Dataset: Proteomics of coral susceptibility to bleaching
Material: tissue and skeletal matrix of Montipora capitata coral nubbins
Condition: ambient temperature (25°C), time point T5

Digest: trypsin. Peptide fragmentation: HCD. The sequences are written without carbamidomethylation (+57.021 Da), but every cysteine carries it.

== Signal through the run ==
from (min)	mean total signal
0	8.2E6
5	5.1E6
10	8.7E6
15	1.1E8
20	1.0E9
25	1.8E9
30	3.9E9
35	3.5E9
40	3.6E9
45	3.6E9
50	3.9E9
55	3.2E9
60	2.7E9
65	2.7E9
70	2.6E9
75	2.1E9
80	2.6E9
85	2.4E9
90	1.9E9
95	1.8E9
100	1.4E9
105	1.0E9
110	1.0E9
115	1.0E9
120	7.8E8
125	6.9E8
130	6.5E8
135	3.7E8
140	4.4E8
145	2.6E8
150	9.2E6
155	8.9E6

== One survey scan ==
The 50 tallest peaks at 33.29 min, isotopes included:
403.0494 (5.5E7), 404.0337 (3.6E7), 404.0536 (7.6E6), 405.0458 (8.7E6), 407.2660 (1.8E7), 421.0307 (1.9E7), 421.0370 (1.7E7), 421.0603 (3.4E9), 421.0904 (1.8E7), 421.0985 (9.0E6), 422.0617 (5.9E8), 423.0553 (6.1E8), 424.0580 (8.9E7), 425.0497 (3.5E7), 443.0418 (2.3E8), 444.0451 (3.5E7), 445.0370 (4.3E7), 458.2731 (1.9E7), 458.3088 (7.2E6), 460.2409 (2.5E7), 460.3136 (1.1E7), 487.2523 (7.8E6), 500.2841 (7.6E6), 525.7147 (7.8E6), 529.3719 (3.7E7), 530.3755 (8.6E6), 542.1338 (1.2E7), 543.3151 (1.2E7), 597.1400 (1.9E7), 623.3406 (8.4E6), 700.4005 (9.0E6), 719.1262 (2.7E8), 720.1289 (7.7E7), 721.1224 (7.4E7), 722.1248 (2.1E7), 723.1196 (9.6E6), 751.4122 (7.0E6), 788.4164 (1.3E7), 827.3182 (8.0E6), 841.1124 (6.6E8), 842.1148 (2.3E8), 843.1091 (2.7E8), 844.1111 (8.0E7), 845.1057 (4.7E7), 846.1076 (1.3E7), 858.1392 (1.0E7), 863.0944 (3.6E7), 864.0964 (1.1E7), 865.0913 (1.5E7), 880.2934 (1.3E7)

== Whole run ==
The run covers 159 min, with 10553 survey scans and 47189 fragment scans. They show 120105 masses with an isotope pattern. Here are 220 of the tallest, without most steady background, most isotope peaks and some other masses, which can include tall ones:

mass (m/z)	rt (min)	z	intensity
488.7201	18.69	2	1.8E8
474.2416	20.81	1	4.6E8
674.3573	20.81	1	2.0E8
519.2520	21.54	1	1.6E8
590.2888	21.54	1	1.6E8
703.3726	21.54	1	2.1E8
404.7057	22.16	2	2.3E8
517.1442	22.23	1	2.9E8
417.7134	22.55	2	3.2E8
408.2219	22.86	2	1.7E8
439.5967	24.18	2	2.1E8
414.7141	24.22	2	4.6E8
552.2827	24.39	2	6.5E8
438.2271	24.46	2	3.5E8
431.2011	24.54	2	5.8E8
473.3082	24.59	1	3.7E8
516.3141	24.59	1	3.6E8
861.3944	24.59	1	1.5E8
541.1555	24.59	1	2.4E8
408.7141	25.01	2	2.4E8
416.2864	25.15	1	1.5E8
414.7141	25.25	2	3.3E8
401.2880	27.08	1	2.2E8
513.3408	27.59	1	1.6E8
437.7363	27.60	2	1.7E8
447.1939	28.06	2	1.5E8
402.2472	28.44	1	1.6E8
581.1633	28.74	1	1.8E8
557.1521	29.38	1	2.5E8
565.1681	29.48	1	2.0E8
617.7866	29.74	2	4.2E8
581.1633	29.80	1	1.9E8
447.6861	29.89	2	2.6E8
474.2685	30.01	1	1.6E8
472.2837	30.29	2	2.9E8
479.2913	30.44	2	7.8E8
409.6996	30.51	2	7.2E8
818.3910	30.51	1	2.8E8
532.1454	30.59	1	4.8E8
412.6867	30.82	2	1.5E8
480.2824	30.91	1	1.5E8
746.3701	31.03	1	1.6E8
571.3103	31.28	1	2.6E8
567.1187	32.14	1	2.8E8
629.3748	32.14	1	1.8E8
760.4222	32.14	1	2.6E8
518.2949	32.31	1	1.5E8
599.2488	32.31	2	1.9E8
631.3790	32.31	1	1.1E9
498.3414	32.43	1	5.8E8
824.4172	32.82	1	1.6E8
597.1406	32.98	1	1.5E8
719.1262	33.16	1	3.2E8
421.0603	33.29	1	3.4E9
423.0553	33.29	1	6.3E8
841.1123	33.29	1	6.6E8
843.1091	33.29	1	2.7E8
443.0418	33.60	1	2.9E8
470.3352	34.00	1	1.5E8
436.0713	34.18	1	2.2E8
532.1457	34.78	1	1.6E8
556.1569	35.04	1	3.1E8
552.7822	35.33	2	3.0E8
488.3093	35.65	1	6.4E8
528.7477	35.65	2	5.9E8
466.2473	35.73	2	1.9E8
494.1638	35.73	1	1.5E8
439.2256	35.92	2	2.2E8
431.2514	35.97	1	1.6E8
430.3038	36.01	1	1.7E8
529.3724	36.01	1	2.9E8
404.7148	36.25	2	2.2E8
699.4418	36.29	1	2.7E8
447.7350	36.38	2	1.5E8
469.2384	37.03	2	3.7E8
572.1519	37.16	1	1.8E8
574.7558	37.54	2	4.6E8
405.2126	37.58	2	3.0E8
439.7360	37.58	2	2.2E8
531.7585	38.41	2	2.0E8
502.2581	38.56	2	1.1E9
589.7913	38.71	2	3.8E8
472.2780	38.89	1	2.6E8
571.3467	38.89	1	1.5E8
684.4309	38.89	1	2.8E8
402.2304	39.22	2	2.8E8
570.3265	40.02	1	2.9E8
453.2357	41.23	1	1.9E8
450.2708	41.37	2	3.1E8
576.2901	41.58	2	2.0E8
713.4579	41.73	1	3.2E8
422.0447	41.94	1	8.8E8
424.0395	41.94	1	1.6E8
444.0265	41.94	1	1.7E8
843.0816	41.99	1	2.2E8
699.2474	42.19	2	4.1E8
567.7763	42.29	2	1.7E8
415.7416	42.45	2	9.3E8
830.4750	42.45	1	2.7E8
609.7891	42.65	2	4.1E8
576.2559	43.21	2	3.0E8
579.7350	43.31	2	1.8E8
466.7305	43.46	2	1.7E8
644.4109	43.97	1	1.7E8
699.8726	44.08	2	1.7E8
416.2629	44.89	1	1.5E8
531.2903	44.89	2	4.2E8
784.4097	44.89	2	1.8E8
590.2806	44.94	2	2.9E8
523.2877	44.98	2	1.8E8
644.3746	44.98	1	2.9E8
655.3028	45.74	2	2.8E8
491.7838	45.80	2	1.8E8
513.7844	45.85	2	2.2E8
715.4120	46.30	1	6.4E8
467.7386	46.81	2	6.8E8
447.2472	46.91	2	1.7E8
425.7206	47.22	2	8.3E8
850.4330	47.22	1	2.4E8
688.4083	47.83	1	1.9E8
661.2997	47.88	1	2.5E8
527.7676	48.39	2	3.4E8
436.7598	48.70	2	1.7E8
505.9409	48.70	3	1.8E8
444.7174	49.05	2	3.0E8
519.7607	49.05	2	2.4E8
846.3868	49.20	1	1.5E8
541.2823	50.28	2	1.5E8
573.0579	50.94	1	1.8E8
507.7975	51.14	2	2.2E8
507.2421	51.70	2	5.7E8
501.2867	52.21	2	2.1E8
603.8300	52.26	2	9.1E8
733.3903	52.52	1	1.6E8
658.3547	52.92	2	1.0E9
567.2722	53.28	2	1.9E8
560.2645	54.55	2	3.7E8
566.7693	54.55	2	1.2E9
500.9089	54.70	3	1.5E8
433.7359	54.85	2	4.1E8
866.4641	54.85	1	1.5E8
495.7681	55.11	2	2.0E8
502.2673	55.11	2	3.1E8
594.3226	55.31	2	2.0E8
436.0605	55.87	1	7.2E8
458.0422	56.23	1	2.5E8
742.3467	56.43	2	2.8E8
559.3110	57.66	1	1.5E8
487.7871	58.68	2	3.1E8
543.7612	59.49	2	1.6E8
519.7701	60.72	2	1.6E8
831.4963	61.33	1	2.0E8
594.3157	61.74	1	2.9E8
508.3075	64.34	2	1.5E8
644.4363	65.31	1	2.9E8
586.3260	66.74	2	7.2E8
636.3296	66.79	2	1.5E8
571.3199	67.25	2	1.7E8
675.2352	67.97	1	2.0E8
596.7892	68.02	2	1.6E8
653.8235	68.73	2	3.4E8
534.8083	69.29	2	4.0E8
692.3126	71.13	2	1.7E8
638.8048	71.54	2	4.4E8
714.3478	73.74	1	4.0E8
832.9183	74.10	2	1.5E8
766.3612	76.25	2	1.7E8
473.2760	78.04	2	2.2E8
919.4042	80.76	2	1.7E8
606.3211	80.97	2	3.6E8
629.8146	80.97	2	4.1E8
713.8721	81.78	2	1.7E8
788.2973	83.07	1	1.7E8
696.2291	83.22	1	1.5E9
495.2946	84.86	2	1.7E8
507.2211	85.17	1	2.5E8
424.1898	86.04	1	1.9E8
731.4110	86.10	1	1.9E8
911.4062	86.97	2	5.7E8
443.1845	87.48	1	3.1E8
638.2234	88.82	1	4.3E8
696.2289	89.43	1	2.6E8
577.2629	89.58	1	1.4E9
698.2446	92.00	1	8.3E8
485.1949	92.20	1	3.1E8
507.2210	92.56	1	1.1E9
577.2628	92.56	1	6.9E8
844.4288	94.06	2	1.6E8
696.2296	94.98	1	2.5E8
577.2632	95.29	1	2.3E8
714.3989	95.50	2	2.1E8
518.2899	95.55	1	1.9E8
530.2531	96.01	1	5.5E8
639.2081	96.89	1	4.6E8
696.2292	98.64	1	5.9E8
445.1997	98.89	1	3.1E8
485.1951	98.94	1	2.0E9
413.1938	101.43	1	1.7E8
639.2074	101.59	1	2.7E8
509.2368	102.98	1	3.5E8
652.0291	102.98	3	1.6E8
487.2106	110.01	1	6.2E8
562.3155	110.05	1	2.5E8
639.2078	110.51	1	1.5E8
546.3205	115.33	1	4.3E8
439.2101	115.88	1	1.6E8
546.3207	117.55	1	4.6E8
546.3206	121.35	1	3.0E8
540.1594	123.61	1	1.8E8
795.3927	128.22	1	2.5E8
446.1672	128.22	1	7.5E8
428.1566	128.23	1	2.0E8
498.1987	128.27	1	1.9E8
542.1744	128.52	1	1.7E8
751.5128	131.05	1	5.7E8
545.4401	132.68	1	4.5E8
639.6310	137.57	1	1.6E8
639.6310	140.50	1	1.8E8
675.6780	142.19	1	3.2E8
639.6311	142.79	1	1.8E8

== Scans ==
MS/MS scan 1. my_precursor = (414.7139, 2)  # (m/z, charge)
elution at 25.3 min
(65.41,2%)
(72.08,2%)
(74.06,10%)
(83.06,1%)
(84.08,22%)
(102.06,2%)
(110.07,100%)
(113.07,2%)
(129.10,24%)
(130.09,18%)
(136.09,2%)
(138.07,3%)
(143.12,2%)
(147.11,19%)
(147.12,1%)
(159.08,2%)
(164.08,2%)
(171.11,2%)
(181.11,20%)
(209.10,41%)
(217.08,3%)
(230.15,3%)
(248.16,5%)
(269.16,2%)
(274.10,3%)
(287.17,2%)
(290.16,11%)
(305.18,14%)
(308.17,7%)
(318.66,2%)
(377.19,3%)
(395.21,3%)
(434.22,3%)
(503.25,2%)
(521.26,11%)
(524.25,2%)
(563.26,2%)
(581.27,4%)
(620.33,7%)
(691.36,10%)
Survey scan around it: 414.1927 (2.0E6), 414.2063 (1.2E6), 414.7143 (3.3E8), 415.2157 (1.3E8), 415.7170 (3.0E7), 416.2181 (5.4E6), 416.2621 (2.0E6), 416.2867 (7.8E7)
Possible peptides:
* HAVSEGTK (confidence 99%)
Matched peaks: 110.07 = imm. H; 209.10 = b2; 129.10 = y1-H2O; 84.08 = imm. K-NH3; 181.11 = a2; 147.11 = y1; 130.09 = y1-NH3; 305.18 = y3; 290.16 = b3-H2O; 521.26 = y5; 74.06 = imm. T; 691.36 = y7; 308.17 = b3; 620.33 = y6; 248.16 = y2; 581.27 = b6; 217.08 = SE internal; 377.19 = b4-H2O; 274.10 = SEG internal; 434.22 = y4; 230.15 = y2-H2O; 395.21 = b4; 171.11 = AV internal; 524.25 = b5; 72.08 = imm. V; 102.06 = imm. E; 143.12 = AV-CO internal; 503.25 = y5-H2O; 159.08 = GT internal; 563.26 = b6-H2O; 287.17 = y3-H2O

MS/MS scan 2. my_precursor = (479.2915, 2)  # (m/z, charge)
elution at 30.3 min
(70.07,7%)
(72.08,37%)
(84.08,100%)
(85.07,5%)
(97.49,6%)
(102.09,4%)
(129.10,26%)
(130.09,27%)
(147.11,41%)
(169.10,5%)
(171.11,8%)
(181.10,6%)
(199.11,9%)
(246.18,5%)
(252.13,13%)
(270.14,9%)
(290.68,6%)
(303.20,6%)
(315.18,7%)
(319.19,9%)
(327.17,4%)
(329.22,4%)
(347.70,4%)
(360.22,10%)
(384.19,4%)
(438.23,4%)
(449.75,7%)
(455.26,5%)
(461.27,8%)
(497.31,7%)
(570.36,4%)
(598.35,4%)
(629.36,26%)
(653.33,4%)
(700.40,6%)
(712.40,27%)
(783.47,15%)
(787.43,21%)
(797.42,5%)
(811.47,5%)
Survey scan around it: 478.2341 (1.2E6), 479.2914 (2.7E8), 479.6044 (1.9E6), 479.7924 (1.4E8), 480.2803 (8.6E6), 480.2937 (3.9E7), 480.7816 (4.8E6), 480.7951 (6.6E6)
Possible peptides:
* K[Trimethyl]SAPATGGVK (confidence 90%)
Matched peaks: 84.08 = imm. K-NH3; 147.11 = y1; 72.08 = imm. V; 712.40 = b8; 130.09 = y1-NH3; 129.10 = y1-H2O; 629.36 = y7; 787.43 = y9; 783.47 = a9; 252.13 = PAT-H2O internal; 360.22 = y4; 270.14 = PAT internal; 319.19 = b7-H2O²⁺; 461.27 = y5; 497.31 = b5; 315.18 = y7²⁺; 70.07 = imm. P; 700.40 = y8; 303.20 = y3; 290.68 = b6-H2O²⁺; 811.47 = b9; 246.18 = y2; 169.10 = AP internal; 347.70 = b8-H2O²⁺; 329.22 = b3; 598.35 = b6; 570.36 = a6; 384.19 = PATGG internal; 327.17 = SAPA internal

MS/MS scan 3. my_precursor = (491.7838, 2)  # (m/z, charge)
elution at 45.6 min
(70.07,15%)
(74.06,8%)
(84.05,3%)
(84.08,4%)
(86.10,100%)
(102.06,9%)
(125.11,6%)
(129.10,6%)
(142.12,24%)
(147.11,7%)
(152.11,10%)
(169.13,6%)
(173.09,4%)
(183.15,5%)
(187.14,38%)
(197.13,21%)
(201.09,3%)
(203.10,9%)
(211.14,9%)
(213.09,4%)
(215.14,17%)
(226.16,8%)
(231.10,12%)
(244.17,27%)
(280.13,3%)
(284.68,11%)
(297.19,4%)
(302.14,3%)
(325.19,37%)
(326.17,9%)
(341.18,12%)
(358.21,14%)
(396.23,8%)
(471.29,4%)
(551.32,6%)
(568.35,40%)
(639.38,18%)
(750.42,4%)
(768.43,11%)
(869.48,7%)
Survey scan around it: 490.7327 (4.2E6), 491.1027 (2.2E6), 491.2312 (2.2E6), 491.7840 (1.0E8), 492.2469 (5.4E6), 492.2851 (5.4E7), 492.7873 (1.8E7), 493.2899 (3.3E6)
Possible peptides:
* LTEAPLNPK (confidence 99%)
Matched peaks: 86.10 = imm. L/I; 568.35 = y5; 187.14 = a2; 325.19 = PLN internal; 244.17 = y2; 197.13 = b2-H2O; 639.38 = y6; 215.14 = b2; 70.07 = imm. P; 358.21 = y3; 231.10 = TE internal; 341.18 = y3-NH3; 768.43 = y7; 284.68 = y5²⁺; 211.14 = PL internal; 203.10 = TE-CO internal; 102.06 = imm. E; 326.17 = b3-H2O; 74.06 = imm. T; 396.23 = APLN internal; 226.16 = y2-H2O; 147.11 = y1; 869.48 = y8; 551.32 = y5-NH3; 129.10 = y1-H2O; 183.15 = PL-CO internal; 213.09 = TE-H2O internal; 750.42 = y7-H2O; 471.29 = y4; 173.09 = EA-CO internal; 84.08 = imm. K-NH3; 302.14 = TEA internal; 84.05 = imm. E-H2O; 201.09 = EA internal

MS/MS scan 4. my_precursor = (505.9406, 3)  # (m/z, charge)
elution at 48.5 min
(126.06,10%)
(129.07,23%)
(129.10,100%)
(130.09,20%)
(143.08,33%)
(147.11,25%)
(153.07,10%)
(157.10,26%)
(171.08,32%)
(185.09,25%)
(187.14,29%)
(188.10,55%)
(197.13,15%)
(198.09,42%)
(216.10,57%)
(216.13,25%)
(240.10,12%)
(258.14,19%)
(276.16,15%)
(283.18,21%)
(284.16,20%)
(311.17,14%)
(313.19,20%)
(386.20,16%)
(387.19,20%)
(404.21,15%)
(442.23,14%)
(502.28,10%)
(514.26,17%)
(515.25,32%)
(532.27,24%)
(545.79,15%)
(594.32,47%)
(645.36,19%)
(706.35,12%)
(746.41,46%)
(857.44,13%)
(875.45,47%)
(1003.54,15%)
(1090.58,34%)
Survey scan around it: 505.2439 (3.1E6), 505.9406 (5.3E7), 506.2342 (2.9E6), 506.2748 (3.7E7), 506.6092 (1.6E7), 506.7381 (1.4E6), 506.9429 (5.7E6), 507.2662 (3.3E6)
Possible peptides:
* NTLPSKETIQQEK (confidence 99%)
Matched peaks: 129.10 = y1-H2O; 216.10 = b2; 188.10 = a2; 875.45 = y7; 594.32 = y10²⁺; 746.41 = y6; 198.09 = b2-H2O; 1090.58 = y9; 515.25 = y4-NH3; 157.10 = PS-CO internal; 216.13 = SK internal; 185.09 = PS internal; 147.11 = y1; 532.27 = y4; 130.09 = y1-NH3; 313.19 = PSK internal; 387.19 = y3-NH3; 645.36 = y5; 258.14 = y2-H2O; 514.26 = y4-H2O; 386.20 = y3-H2O; 276.16 = y2; 404.21 = y3; 545.79 = y9²⁺; 1003.54 = y8; 442.23 = PSKE internal; 311.17 = b3-H2O; 857.44 = y7-H2O; 502.28 = y8²⁺

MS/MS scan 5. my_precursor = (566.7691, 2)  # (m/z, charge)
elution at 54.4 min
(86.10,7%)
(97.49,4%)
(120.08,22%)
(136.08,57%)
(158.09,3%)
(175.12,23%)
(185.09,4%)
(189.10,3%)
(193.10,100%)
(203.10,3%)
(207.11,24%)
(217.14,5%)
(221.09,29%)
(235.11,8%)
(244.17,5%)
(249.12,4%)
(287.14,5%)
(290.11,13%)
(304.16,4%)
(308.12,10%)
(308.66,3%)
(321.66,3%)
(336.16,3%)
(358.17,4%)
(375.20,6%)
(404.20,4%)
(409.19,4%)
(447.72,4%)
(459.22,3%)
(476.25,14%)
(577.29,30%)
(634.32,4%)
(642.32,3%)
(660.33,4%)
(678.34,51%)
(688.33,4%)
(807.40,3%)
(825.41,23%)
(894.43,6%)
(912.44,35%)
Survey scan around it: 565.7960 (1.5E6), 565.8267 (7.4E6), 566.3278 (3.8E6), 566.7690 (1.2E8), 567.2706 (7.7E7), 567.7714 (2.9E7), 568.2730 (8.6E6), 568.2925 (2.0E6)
Possible peptides:
* GYSFTTTAER (confidence 99%)
Matched peaks: 193.10 = a2; 136.08 = imm. Y; 678.34 = y6; 912.44 = y8; 577.29 = y5; 221.09 = b2; 207.11 = SF-CO internal; 175.12 = y1; 825.41 = y7; 120.08 = imm. F; 476.25 = y4; 290.11 = b3-H2O; 308.12 = b3; 235.11 = SF internal; 894.43 = y8-H2O; 375.20 = y3; 287.14 = y2-NH3; 358.17 = y3-NH3; 447.72 = y8-H2O²⁺; 185.09 = TT-H2O internal; 304.16 = y2; 404.20 = y7-H2O²⁺; 660.33 = y6-H2O; 249.12 = FT internal; 336.16 = SFT internal; 807.40 = y7-H2O; 459.22 = y4-NH3; 203.10 = TT internal; 158.09 = y1-NH3

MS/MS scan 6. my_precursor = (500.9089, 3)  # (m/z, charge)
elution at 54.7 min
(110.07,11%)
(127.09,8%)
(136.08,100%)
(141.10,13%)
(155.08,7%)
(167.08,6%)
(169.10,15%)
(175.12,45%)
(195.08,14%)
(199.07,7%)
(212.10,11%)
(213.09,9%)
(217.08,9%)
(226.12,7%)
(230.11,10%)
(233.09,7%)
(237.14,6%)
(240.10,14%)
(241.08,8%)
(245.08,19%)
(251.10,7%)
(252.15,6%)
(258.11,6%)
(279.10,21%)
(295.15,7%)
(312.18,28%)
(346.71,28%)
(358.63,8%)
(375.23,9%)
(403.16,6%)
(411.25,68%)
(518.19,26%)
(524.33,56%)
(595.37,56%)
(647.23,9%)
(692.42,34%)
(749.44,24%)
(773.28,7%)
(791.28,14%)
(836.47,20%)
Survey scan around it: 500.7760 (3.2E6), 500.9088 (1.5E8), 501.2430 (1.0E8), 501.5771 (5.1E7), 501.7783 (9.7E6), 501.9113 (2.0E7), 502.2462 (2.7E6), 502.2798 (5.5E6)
Possible peptides:
* QEYDESGPAIVHR (confidence 99%)
Matched peaks: 136.08 = imm. Y; 411.25 = y3; 524.33 = y4; 595.37 = y5; 175.12 = y1; 692.42 = y6; 312.18 = y2; 346.71 = y6²⁺; 518.19 = b4-H2O; 749.44 = y7; 279.10 = YD internal; 836.47 = y8; 245.08 = DE internal; 169.10 = PA internal; 791.28 = b7-H2O; 240.10 = b2-H2O; 141.10 = PA-CO internal; 110.07 = imm. H; 230.11 = a2; 217.08 = ES internal; 647.23 = b5-H2O; 375.23 = y7²⁺; 127.09 = GP-CO internal; 241.08 = b2-NH3; 295.15 = y2-NH3; 251.10 = YD-CO internal; 155.08 = GP internal; 226.12 = GPA internal; 199.07 = ES-H2O internal; 237.14 = VH internal; 403.16 = b3-H2O; 258.11 = b2

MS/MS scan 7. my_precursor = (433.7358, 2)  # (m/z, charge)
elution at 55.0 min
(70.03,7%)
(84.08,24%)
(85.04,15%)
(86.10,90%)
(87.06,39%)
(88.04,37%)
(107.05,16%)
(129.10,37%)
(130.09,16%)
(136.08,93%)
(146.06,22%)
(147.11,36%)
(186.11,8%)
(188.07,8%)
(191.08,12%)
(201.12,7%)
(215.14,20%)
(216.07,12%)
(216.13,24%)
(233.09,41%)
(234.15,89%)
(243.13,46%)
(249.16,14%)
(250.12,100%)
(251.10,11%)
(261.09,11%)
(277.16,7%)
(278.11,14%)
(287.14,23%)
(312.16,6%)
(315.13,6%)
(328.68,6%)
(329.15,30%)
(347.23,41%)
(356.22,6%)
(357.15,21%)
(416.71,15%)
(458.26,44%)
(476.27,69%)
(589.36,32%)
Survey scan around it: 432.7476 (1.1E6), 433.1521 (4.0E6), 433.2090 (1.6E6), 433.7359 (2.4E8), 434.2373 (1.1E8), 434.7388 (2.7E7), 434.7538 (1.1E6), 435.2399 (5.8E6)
Possible peptides:
* NYLELSK (confidence 99%)
Matched peaks: 250.12 = a2; 136.08 = imm. Y; 86.10 = imm. L/I; 234.15 = y2; 476.27 = y4; 243.13 = LE internal; 458.26 = y4-H2O; 347.23 = y3; 87.06 = a1; 129.10 = y1-H2O; 147.11 = y1; 589.36 = y5; 84.08 = imm. K-NH3; 216.13 = y2-H2O; 215.14 = LE-CO internal; 130.09 = y1-NH3; 278.11 = b2; 249.16 = YL-CO internal; 261.09 = b2-NH3; 277.16 = YL internal; 201.12 = LS internal; 356.22 = LEL internal

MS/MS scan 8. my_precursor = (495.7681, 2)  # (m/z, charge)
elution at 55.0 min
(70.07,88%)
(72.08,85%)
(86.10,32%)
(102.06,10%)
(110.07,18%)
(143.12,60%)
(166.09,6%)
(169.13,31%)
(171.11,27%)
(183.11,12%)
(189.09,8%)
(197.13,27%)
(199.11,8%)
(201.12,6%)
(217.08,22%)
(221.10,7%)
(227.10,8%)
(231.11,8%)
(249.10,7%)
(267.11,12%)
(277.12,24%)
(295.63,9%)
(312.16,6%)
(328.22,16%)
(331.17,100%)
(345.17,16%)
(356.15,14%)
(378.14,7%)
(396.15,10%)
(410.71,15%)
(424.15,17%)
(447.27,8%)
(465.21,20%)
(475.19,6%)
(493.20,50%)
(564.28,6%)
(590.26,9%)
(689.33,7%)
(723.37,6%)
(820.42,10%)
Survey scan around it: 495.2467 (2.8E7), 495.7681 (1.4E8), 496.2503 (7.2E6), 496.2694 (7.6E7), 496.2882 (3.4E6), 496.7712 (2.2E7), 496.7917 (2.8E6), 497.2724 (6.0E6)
Possible peptides:
* VAPEEHPVL (confidence 40%)
* another sequence or form (confidence 60%)
Matched peaks: 70.07 = imm. P; 72.08 = imm. V; 143.12 = a2; 493.20 = PEEH internal; 86.10 = imm. L/I; 169.13 = PV-CO internal; 171.11 = b2; 197.13 = PV internal; 110.07 = imm. H; 328.22 = y3; 410.71 = y7²⁺; 356.15 = PEE internal; 267.11 = EH internal; 820.42 = y7; 102.06 = imm. E; 396.15 = EEH internal; 590.26 = PEEHP internal; 447.27 = y4-H2O; 199.11 = PE-CO internal; 227.10 = PE internal; 378.14 = EEH-H2O internal; 689.33 = PEEHPV internal; 249.10 = EH-H2O internal; 723.37 = y6

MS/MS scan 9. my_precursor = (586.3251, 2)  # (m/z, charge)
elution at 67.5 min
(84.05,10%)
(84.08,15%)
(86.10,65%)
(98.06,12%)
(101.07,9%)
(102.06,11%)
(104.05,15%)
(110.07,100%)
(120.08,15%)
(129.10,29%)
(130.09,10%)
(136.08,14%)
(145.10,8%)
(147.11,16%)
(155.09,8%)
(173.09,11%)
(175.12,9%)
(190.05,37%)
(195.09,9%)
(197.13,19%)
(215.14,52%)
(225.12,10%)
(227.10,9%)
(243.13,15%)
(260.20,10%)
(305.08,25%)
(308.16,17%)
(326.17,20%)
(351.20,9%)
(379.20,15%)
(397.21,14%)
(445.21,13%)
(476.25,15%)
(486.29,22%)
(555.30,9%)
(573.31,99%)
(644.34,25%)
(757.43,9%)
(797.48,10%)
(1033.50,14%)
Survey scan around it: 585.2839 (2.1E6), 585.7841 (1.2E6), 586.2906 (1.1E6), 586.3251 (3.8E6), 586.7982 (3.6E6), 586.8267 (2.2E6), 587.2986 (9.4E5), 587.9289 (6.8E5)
Possible peptides:
* EITALAPPTMK (confidence 99%)
Matched peaks: 573.31 = y5; 86.10 = imm. L/I; 215.14 = a2; 129.10 = y1-H2O; 644.34 = y6; 326.17 = b3-H2O; 147.11 = y1; 379.20 = y3; 476.25 = y4; 84.08 = imm. K-NH3; 243.13 = b2; 104.05 = imm. M; 397.21 = b4-H2O; 102.06 = a1; 173.09 = TA internal; 84.05 = imm. E-H2O; 225.12 = b2-H2O; 130.09 = y1-NH3; 555.30 = y5-H2O; 757.43 = y7; 145.10 = TA-CO internal

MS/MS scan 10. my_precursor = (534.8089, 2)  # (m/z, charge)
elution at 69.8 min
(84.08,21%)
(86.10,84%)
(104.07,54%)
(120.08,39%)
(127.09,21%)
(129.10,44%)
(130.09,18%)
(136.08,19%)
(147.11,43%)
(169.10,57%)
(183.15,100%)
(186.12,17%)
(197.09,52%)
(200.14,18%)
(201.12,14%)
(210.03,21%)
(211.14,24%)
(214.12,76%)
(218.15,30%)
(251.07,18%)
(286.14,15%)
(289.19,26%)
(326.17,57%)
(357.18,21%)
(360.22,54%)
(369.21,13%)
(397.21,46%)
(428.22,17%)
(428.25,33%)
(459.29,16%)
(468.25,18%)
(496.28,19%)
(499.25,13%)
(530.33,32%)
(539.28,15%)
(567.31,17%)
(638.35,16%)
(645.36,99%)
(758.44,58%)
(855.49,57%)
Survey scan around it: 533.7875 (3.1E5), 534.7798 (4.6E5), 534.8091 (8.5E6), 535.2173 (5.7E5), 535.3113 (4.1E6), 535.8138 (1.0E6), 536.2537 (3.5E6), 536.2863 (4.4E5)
Possible peptides:
* VNPLDAVAAAK (confidence 99%)
Matched peaks: 183.15 = PL-CO internal; 645.36 = y7; 86.10 = imm. L/I; 214.12 = b2; 758.44 = y8; 855.49 = y9; 326.17 = PLD internal; 360.22 = y4; 197.09 = b2-NH3; 397.21 = PLDA internal; 129.10 = y1-H2O; 147.11 = y1; 428.25 = y9²⁺; 530.33 = y6; 218.15 = y2; 289.19 = y3; 211.14 = PL internal; 357.18 = DAVA internal; 84.08 = imm. K-NH3; 496.28 = PLDAV internal; 130.09 = y1-NH3; 200.14 = y2-H2O; 567.31 = PLDAVA internal; 186.12 = a2; 459.29 = y5; 286.14 = DAV internal; 539.28 = b5; 201.12 = y2-NH3

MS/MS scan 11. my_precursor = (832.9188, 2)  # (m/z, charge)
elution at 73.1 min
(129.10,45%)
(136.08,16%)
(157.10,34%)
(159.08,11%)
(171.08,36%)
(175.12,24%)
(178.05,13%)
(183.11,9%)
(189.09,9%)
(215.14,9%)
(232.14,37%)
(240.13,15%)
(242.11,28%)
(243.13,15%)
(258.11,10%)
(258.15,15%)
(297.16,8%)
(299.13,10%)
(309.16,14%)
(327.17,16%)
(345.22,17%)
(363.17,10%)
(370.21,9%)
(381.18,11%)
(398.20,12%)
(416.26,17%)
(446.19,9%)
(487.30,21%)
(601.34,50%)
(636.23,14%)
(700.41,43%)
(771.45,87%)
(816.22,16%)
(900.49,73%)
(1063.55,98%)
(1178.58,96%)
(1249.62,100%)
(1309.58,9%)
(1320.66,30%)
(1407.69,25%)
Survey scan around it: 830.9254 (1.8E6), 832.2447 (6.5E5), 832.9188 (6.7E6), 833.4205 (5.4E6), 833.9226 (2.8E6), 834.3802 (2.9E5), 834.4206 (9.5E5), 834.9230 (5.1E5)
Possible peptides:
* GVTSAADYEAVNAALGR (confidence 50%)
* GVTSAADYEAVNAAIGR (confidence 50%)
The I/L forms fit the peaks equally well.
Matched peaks under the best match: 1249.62 = y12; 1063.55 = y10; 1178.58 = y11; 771.45 = y8; 900.49 = y9; 601.34 = y6; 129.10 = a2; 700.41 = y7; 232.14 = y2; 171.08 = TS-H2O internal; 157.10 = b2; 1320.66 = y13; 1407.69 = y14; 175.12 = y1; 487.30 = y5; 416.26 = y4; 345.22 = y3; 327.17 = b4-H2O; 136.08 = imm. Y; 258.15 = b3; 240.13 = b3-H2O; 398.20 = b5-H2O; 159.08 = SA internal; 258.11 = AAD internal; 189.09 = TS internal; 370.21 = NAAL internal

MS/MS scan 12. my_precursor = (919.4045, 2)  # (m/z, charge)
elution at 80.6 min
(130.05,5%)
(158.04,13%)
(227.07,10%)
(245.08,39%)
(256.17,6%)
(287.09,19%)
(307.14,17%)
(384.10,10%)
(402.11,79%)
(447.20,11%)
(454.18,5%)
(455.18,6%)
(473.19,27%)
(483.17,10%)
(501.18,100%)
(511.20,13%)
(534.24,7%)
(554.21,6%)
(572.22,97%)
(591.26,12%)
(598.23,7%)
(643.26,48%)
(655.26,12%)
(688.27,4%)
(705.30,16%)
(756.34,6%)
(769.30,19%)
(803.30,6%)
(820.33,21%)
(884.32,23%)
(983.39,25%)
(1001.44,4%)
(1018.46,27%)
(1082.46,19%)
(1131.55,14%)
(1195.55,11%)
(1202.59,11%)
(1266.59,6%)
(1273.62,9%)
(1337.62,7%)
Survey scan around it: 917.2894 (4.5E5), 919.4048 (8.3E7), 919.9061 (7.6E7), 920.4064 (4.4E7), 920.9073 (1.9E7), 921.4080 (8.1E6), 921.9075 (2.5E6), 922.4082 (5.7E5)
Possible peptides:
* [Acetyl]-DDDIAALVVDNGSGM[Oxidation]CK (confidence 99%)
Matched peaks: 501.18 = b4; 572.22 = b5; 643.26 = b6; 245.08 = a2; 473.19 = a4; 1018.46 = y10-CH4SO; 983.39 = y9; 884.32 = y8; 820.33 = y8-CH4SO; 769.30 = y7; 1082.46 = y10; 307.14 = y2; 705.30 = y7-CH4SO; 1131.55 = y11-CH4SO; 158.04 = b1; 511.20 = y4; 655.26 = y6; 591.26 = y6-CH4SO; 447.20 = y4-CH4SO; 1195.55 = y11; 1202.59 = y12-CH4SO; 483.17 = b4-H2O; 1273.62 = y13-CH4SO; 534.24 = y5-CH4SO; 598.23 = y5; 1337.62 = y13; 1266.59 = y12; 554.21 = b5-H2O; 256.17 = IAA internal; 756.34 = b7; 454.18 = y3; 130.05 = a1

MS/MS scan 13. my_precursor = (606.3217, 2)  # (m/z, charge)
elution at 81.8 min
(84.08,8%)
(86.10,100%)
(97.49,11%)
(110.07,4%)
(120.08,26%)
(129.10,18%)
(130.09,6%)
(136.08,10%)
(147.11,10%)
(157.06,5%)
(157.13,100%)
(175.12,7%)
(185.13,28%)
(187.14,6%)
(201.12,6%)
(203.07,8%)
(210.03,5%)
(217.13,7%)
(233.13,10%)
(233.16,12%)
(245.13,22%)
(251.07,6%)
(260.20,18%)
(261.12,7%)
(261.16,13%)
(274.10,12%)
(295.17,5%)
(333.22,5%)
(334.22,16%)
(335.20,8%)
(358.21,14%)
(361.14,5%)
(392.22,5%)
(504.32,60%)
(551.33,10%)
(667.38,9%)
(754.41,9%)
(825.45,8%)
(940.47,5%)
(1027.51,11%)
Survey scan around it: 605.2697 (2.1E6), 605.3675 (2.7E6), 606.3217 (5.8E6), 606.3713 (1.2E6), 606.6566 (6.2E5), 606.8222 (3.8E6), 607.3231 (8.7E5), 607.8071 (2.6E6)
Possible peptides:
* ALSDASYPFIK (confidence 99%)
Matched peaks: 157.13 = a2; 86.10 = imm. L/I; 504.32 = y4; 185.13 = b2; 120.08 = imm. F; 245.13 = PF internal; 129.10 = y1-H2O; 260.20 = y2; 358.21 = PFI internal; 261.16 = FI internal; 233.16 = FI-CO internal; 274.10 = SDA internal; 1027.51 = y9; 147.11 = y1; 136.08 = imm. Y; 233.13 = YP-CO internal; 667.38 = y5; 754.41 = y6; 84.08 = imm. K-NH3; 825.45 = y7; 203.07 = SD internal; 261.12 = YP internal; 217.13 = PF-CO internal; 201.12 = LS internal; 130.09 = y1-NH3; 361.14 = SDAS internal; 940.47 = y8

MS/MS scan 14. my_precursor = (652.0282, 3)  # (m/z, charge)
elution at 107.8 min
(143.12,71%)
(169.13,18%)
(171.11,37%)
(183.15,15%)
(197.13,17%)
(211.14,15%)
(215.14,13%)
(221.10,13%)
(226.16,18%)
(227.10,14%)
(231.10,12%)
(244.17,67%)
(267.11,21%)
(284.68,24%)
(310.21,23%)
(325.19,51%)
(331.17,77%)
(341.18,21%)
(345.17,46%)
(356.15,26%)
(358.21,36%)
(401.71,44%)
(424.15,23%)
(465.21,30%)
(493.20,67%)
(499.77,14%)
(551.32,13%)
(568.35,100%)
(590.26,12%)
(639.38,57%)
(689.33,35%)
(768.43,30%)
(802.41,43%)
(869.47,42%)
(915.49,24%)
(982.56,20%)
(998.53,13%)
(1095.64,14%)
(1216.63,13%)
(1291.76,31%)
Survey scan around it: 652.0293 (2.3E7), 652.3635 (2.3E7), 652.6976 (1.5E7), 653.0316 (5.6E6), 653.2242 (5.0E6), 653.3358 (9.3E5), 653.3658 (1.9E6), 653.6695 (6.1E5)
Relative to scan 3, this peptide measures about 971.51 Da heavier. Recurring here: scan 3's y2, y3, y5, y5²⁺, y6, y7 and y8.
Possible peptides:
* VAPEEHPVLLTEAPLNPK (confidence 95%)
Matched peaks: 568.35 = y5; 143.12 = a2; 493.20 = PEEH internal; 244.17 = y2; 639.38 = y6; 325.19 = PLN internal; 869.47 = y8; 171.11 = b2; 358.21 = y3; 689.33 = PEEHPV internal; 1291.76 = y12; 768.43 = y7; 356.15 = PEE internal; 284.68 = y5²⁺; 310.21 = PVL internal; 267.11 = EH internal; 341.18 = y3-NH3; 982.56 = y9; 169.13 = PV-CO internal; 226.16 = y2-H2O; 197.13 = PV internal; 183.15 = PL-CO internal; 211.14 = PL internal; 227.10 = PE internal; 1095.64 = y10; 551.32 = y5-NH3; 215.14 = LT internal; 231.10 = TE internal; 590.26 = PEEHP internal

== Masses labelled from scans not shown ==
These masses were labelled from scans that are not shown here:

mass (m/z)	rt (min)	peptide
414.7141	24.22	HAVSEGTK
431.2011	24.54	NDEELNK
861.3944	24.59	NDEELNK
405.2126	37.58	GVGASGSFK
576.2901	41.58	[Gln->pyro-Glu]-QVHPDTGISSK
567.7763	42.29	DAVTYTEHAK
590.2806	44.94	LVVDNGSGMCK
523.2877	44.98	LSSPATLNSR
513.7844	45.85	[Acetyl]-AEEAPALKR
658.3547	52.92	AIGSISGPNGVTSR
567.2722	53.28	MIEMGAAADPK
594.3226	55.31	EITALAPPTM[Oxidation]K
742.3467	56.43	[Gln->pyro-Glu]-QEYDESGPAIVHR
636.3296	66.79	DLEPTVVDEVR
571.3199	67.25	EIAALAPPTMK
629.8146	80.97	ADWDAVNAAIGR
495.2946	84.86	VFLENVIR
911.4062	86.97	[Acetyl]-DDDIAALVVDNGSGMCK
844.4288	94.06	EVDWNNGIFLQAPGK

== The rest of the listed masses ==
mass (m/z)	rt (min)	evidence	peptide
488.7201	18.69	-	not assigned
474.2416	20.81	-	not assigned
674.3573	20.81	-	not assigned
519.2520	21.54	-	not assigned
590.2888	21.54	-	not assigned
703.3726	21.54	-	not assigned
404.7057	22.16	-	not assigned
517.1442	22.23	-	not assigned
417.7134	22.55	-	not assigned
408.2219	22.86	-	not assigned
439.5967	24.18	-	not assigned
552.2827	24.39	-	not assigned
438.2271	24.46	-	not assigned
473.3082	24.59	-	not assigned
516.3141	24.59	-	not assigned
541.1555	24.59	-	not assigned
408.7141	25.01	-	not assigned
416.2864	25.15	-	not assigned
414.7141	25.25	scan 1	HAVSEGTK
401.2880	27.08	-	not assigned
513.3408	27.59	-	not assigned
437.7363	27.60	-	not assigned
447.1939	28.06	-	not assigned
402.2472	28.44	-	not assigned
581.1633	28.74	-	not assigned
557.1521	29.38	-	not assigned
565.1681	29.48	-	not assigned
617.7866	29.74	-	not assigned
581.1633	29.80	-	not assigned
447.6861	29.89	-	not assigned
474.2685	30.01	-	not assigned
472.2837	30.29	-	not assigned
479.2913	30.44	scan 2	K[Trimethyl]SAPATGGVK
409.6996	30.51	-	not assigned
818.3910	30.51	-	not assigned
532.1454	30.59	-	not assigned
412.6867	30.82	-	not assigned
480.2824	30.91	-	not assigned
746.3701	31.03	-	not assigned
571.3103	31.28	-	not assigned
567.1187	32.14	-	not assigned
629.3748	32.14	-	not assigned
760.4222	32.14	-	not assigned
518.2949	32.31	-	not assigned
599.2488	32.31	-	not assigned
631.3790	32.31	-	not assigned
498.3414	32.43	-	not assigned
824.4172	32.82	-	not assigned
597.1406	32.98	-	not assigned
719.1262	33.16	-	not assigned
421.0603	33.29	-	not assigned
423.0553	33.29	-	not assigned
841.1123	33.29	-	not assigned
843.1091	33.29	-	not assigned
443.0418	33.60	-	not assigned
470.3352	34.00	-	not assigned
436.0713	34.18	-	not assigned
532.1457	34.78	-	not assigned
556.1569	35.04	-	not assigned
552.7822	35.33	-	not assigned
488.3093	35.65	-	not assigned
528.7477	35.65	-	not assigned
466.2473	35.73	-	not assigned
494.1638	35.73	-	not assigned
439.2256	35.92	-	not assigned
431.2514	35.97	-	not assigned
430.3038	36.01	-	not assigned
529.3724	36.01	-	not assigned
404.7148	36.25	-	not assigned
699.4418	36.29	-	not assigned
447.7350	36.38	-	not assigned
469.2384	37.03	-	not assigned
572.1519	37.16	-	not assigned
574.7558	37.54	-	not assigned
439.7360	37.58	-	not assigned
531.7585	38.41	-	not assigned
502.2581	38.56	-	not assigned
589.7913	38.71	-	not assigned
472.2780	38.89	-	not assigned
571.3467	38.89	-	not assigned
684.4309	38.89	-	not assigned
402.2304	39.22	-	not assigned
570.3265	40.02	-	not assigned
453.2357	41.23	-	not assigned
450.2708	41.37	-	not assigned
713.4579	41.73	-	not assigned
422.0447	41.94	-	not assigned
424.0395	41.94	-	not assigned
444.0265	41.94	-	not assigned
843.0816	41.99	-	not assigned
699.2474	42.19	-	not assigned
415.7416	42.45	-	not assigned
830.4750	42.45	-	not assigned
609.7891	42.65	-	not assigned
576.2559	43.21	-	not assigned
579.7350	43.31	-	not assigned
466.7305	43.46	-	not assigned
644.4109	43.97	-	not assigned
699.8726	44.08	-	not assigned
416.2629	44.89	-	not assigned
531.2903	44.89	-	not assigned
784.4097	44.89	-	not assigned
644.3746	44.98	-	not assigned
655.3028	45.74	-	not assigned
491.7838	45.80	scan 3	LTEAPLNPK
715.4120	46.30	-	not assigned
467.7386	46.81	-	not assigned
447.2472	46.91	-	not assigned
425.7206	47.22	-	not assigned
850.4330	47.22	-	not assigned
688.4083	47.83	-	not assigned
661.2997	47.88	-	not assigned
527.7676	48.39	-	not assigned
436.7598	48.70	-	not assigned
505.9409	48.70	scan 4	NTLPSKETIQQEK
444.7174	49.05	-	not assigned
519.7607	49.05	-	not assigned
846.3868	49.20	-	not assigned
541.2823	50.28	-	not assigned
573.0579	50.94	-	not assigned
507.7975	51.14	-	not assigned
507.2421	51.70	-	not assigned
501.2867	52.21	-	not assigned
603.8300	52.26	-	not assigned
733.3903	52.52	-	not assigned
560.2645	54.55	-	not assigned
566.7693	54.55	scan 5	GYSFTTTAER
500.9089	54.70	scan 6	QEYDESGPAIVHR
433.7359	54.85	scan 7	NYLELSK
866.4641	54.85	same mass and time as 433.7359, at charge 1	NYLELSK
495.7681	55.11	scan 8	VAPEEHPVL (only a guess)
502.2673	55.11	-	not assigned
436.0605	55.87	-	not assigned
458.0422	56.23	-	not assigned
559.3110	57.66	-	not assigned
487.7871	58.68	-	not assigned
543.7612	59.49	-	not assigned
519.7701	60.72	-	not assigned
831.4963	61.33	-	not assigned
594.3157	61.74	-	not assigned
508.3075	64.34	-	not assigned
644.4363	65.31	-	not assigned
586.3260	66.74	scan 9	EITALAPPTMK
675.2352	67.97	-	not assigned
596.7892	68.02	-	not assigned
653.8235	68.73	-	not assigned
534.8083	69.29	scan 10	VNPLDAVAAAK
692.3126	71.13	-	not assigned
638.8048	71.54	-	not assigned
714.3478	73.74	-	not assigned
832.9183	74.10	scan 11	GVTSAADYEAVNAALGR (I or L uncertain)
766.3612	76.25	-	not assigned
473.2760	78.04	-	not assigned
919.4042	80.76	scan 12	[Acetyl]-DDDIAALVVDNGSGM[Oxidation]CK
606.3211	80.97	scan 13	ALSDASYPFIK
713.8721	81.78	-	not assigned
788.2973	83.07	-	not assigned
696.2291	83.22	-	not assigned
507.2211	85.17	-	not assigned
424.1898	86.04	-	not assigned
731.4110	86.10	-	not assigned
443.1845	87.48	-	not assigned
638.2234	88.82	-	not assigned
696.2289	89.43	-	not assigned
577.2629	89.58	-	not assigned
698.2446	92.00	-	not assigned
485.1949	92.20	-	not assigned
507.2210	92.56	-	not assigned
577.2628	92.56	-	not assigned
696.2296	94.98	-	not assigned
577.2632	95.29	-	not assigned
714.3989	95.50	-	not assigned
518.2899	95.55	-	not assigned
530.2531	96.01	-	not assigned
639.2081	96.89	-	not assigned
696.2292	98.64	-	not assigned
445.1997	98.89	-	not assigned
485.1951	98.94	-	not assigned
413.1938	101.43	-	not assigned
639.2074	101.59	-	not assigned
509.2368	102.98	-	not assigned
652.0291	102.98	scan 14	VAPEEHPVLLTEAPLNPK
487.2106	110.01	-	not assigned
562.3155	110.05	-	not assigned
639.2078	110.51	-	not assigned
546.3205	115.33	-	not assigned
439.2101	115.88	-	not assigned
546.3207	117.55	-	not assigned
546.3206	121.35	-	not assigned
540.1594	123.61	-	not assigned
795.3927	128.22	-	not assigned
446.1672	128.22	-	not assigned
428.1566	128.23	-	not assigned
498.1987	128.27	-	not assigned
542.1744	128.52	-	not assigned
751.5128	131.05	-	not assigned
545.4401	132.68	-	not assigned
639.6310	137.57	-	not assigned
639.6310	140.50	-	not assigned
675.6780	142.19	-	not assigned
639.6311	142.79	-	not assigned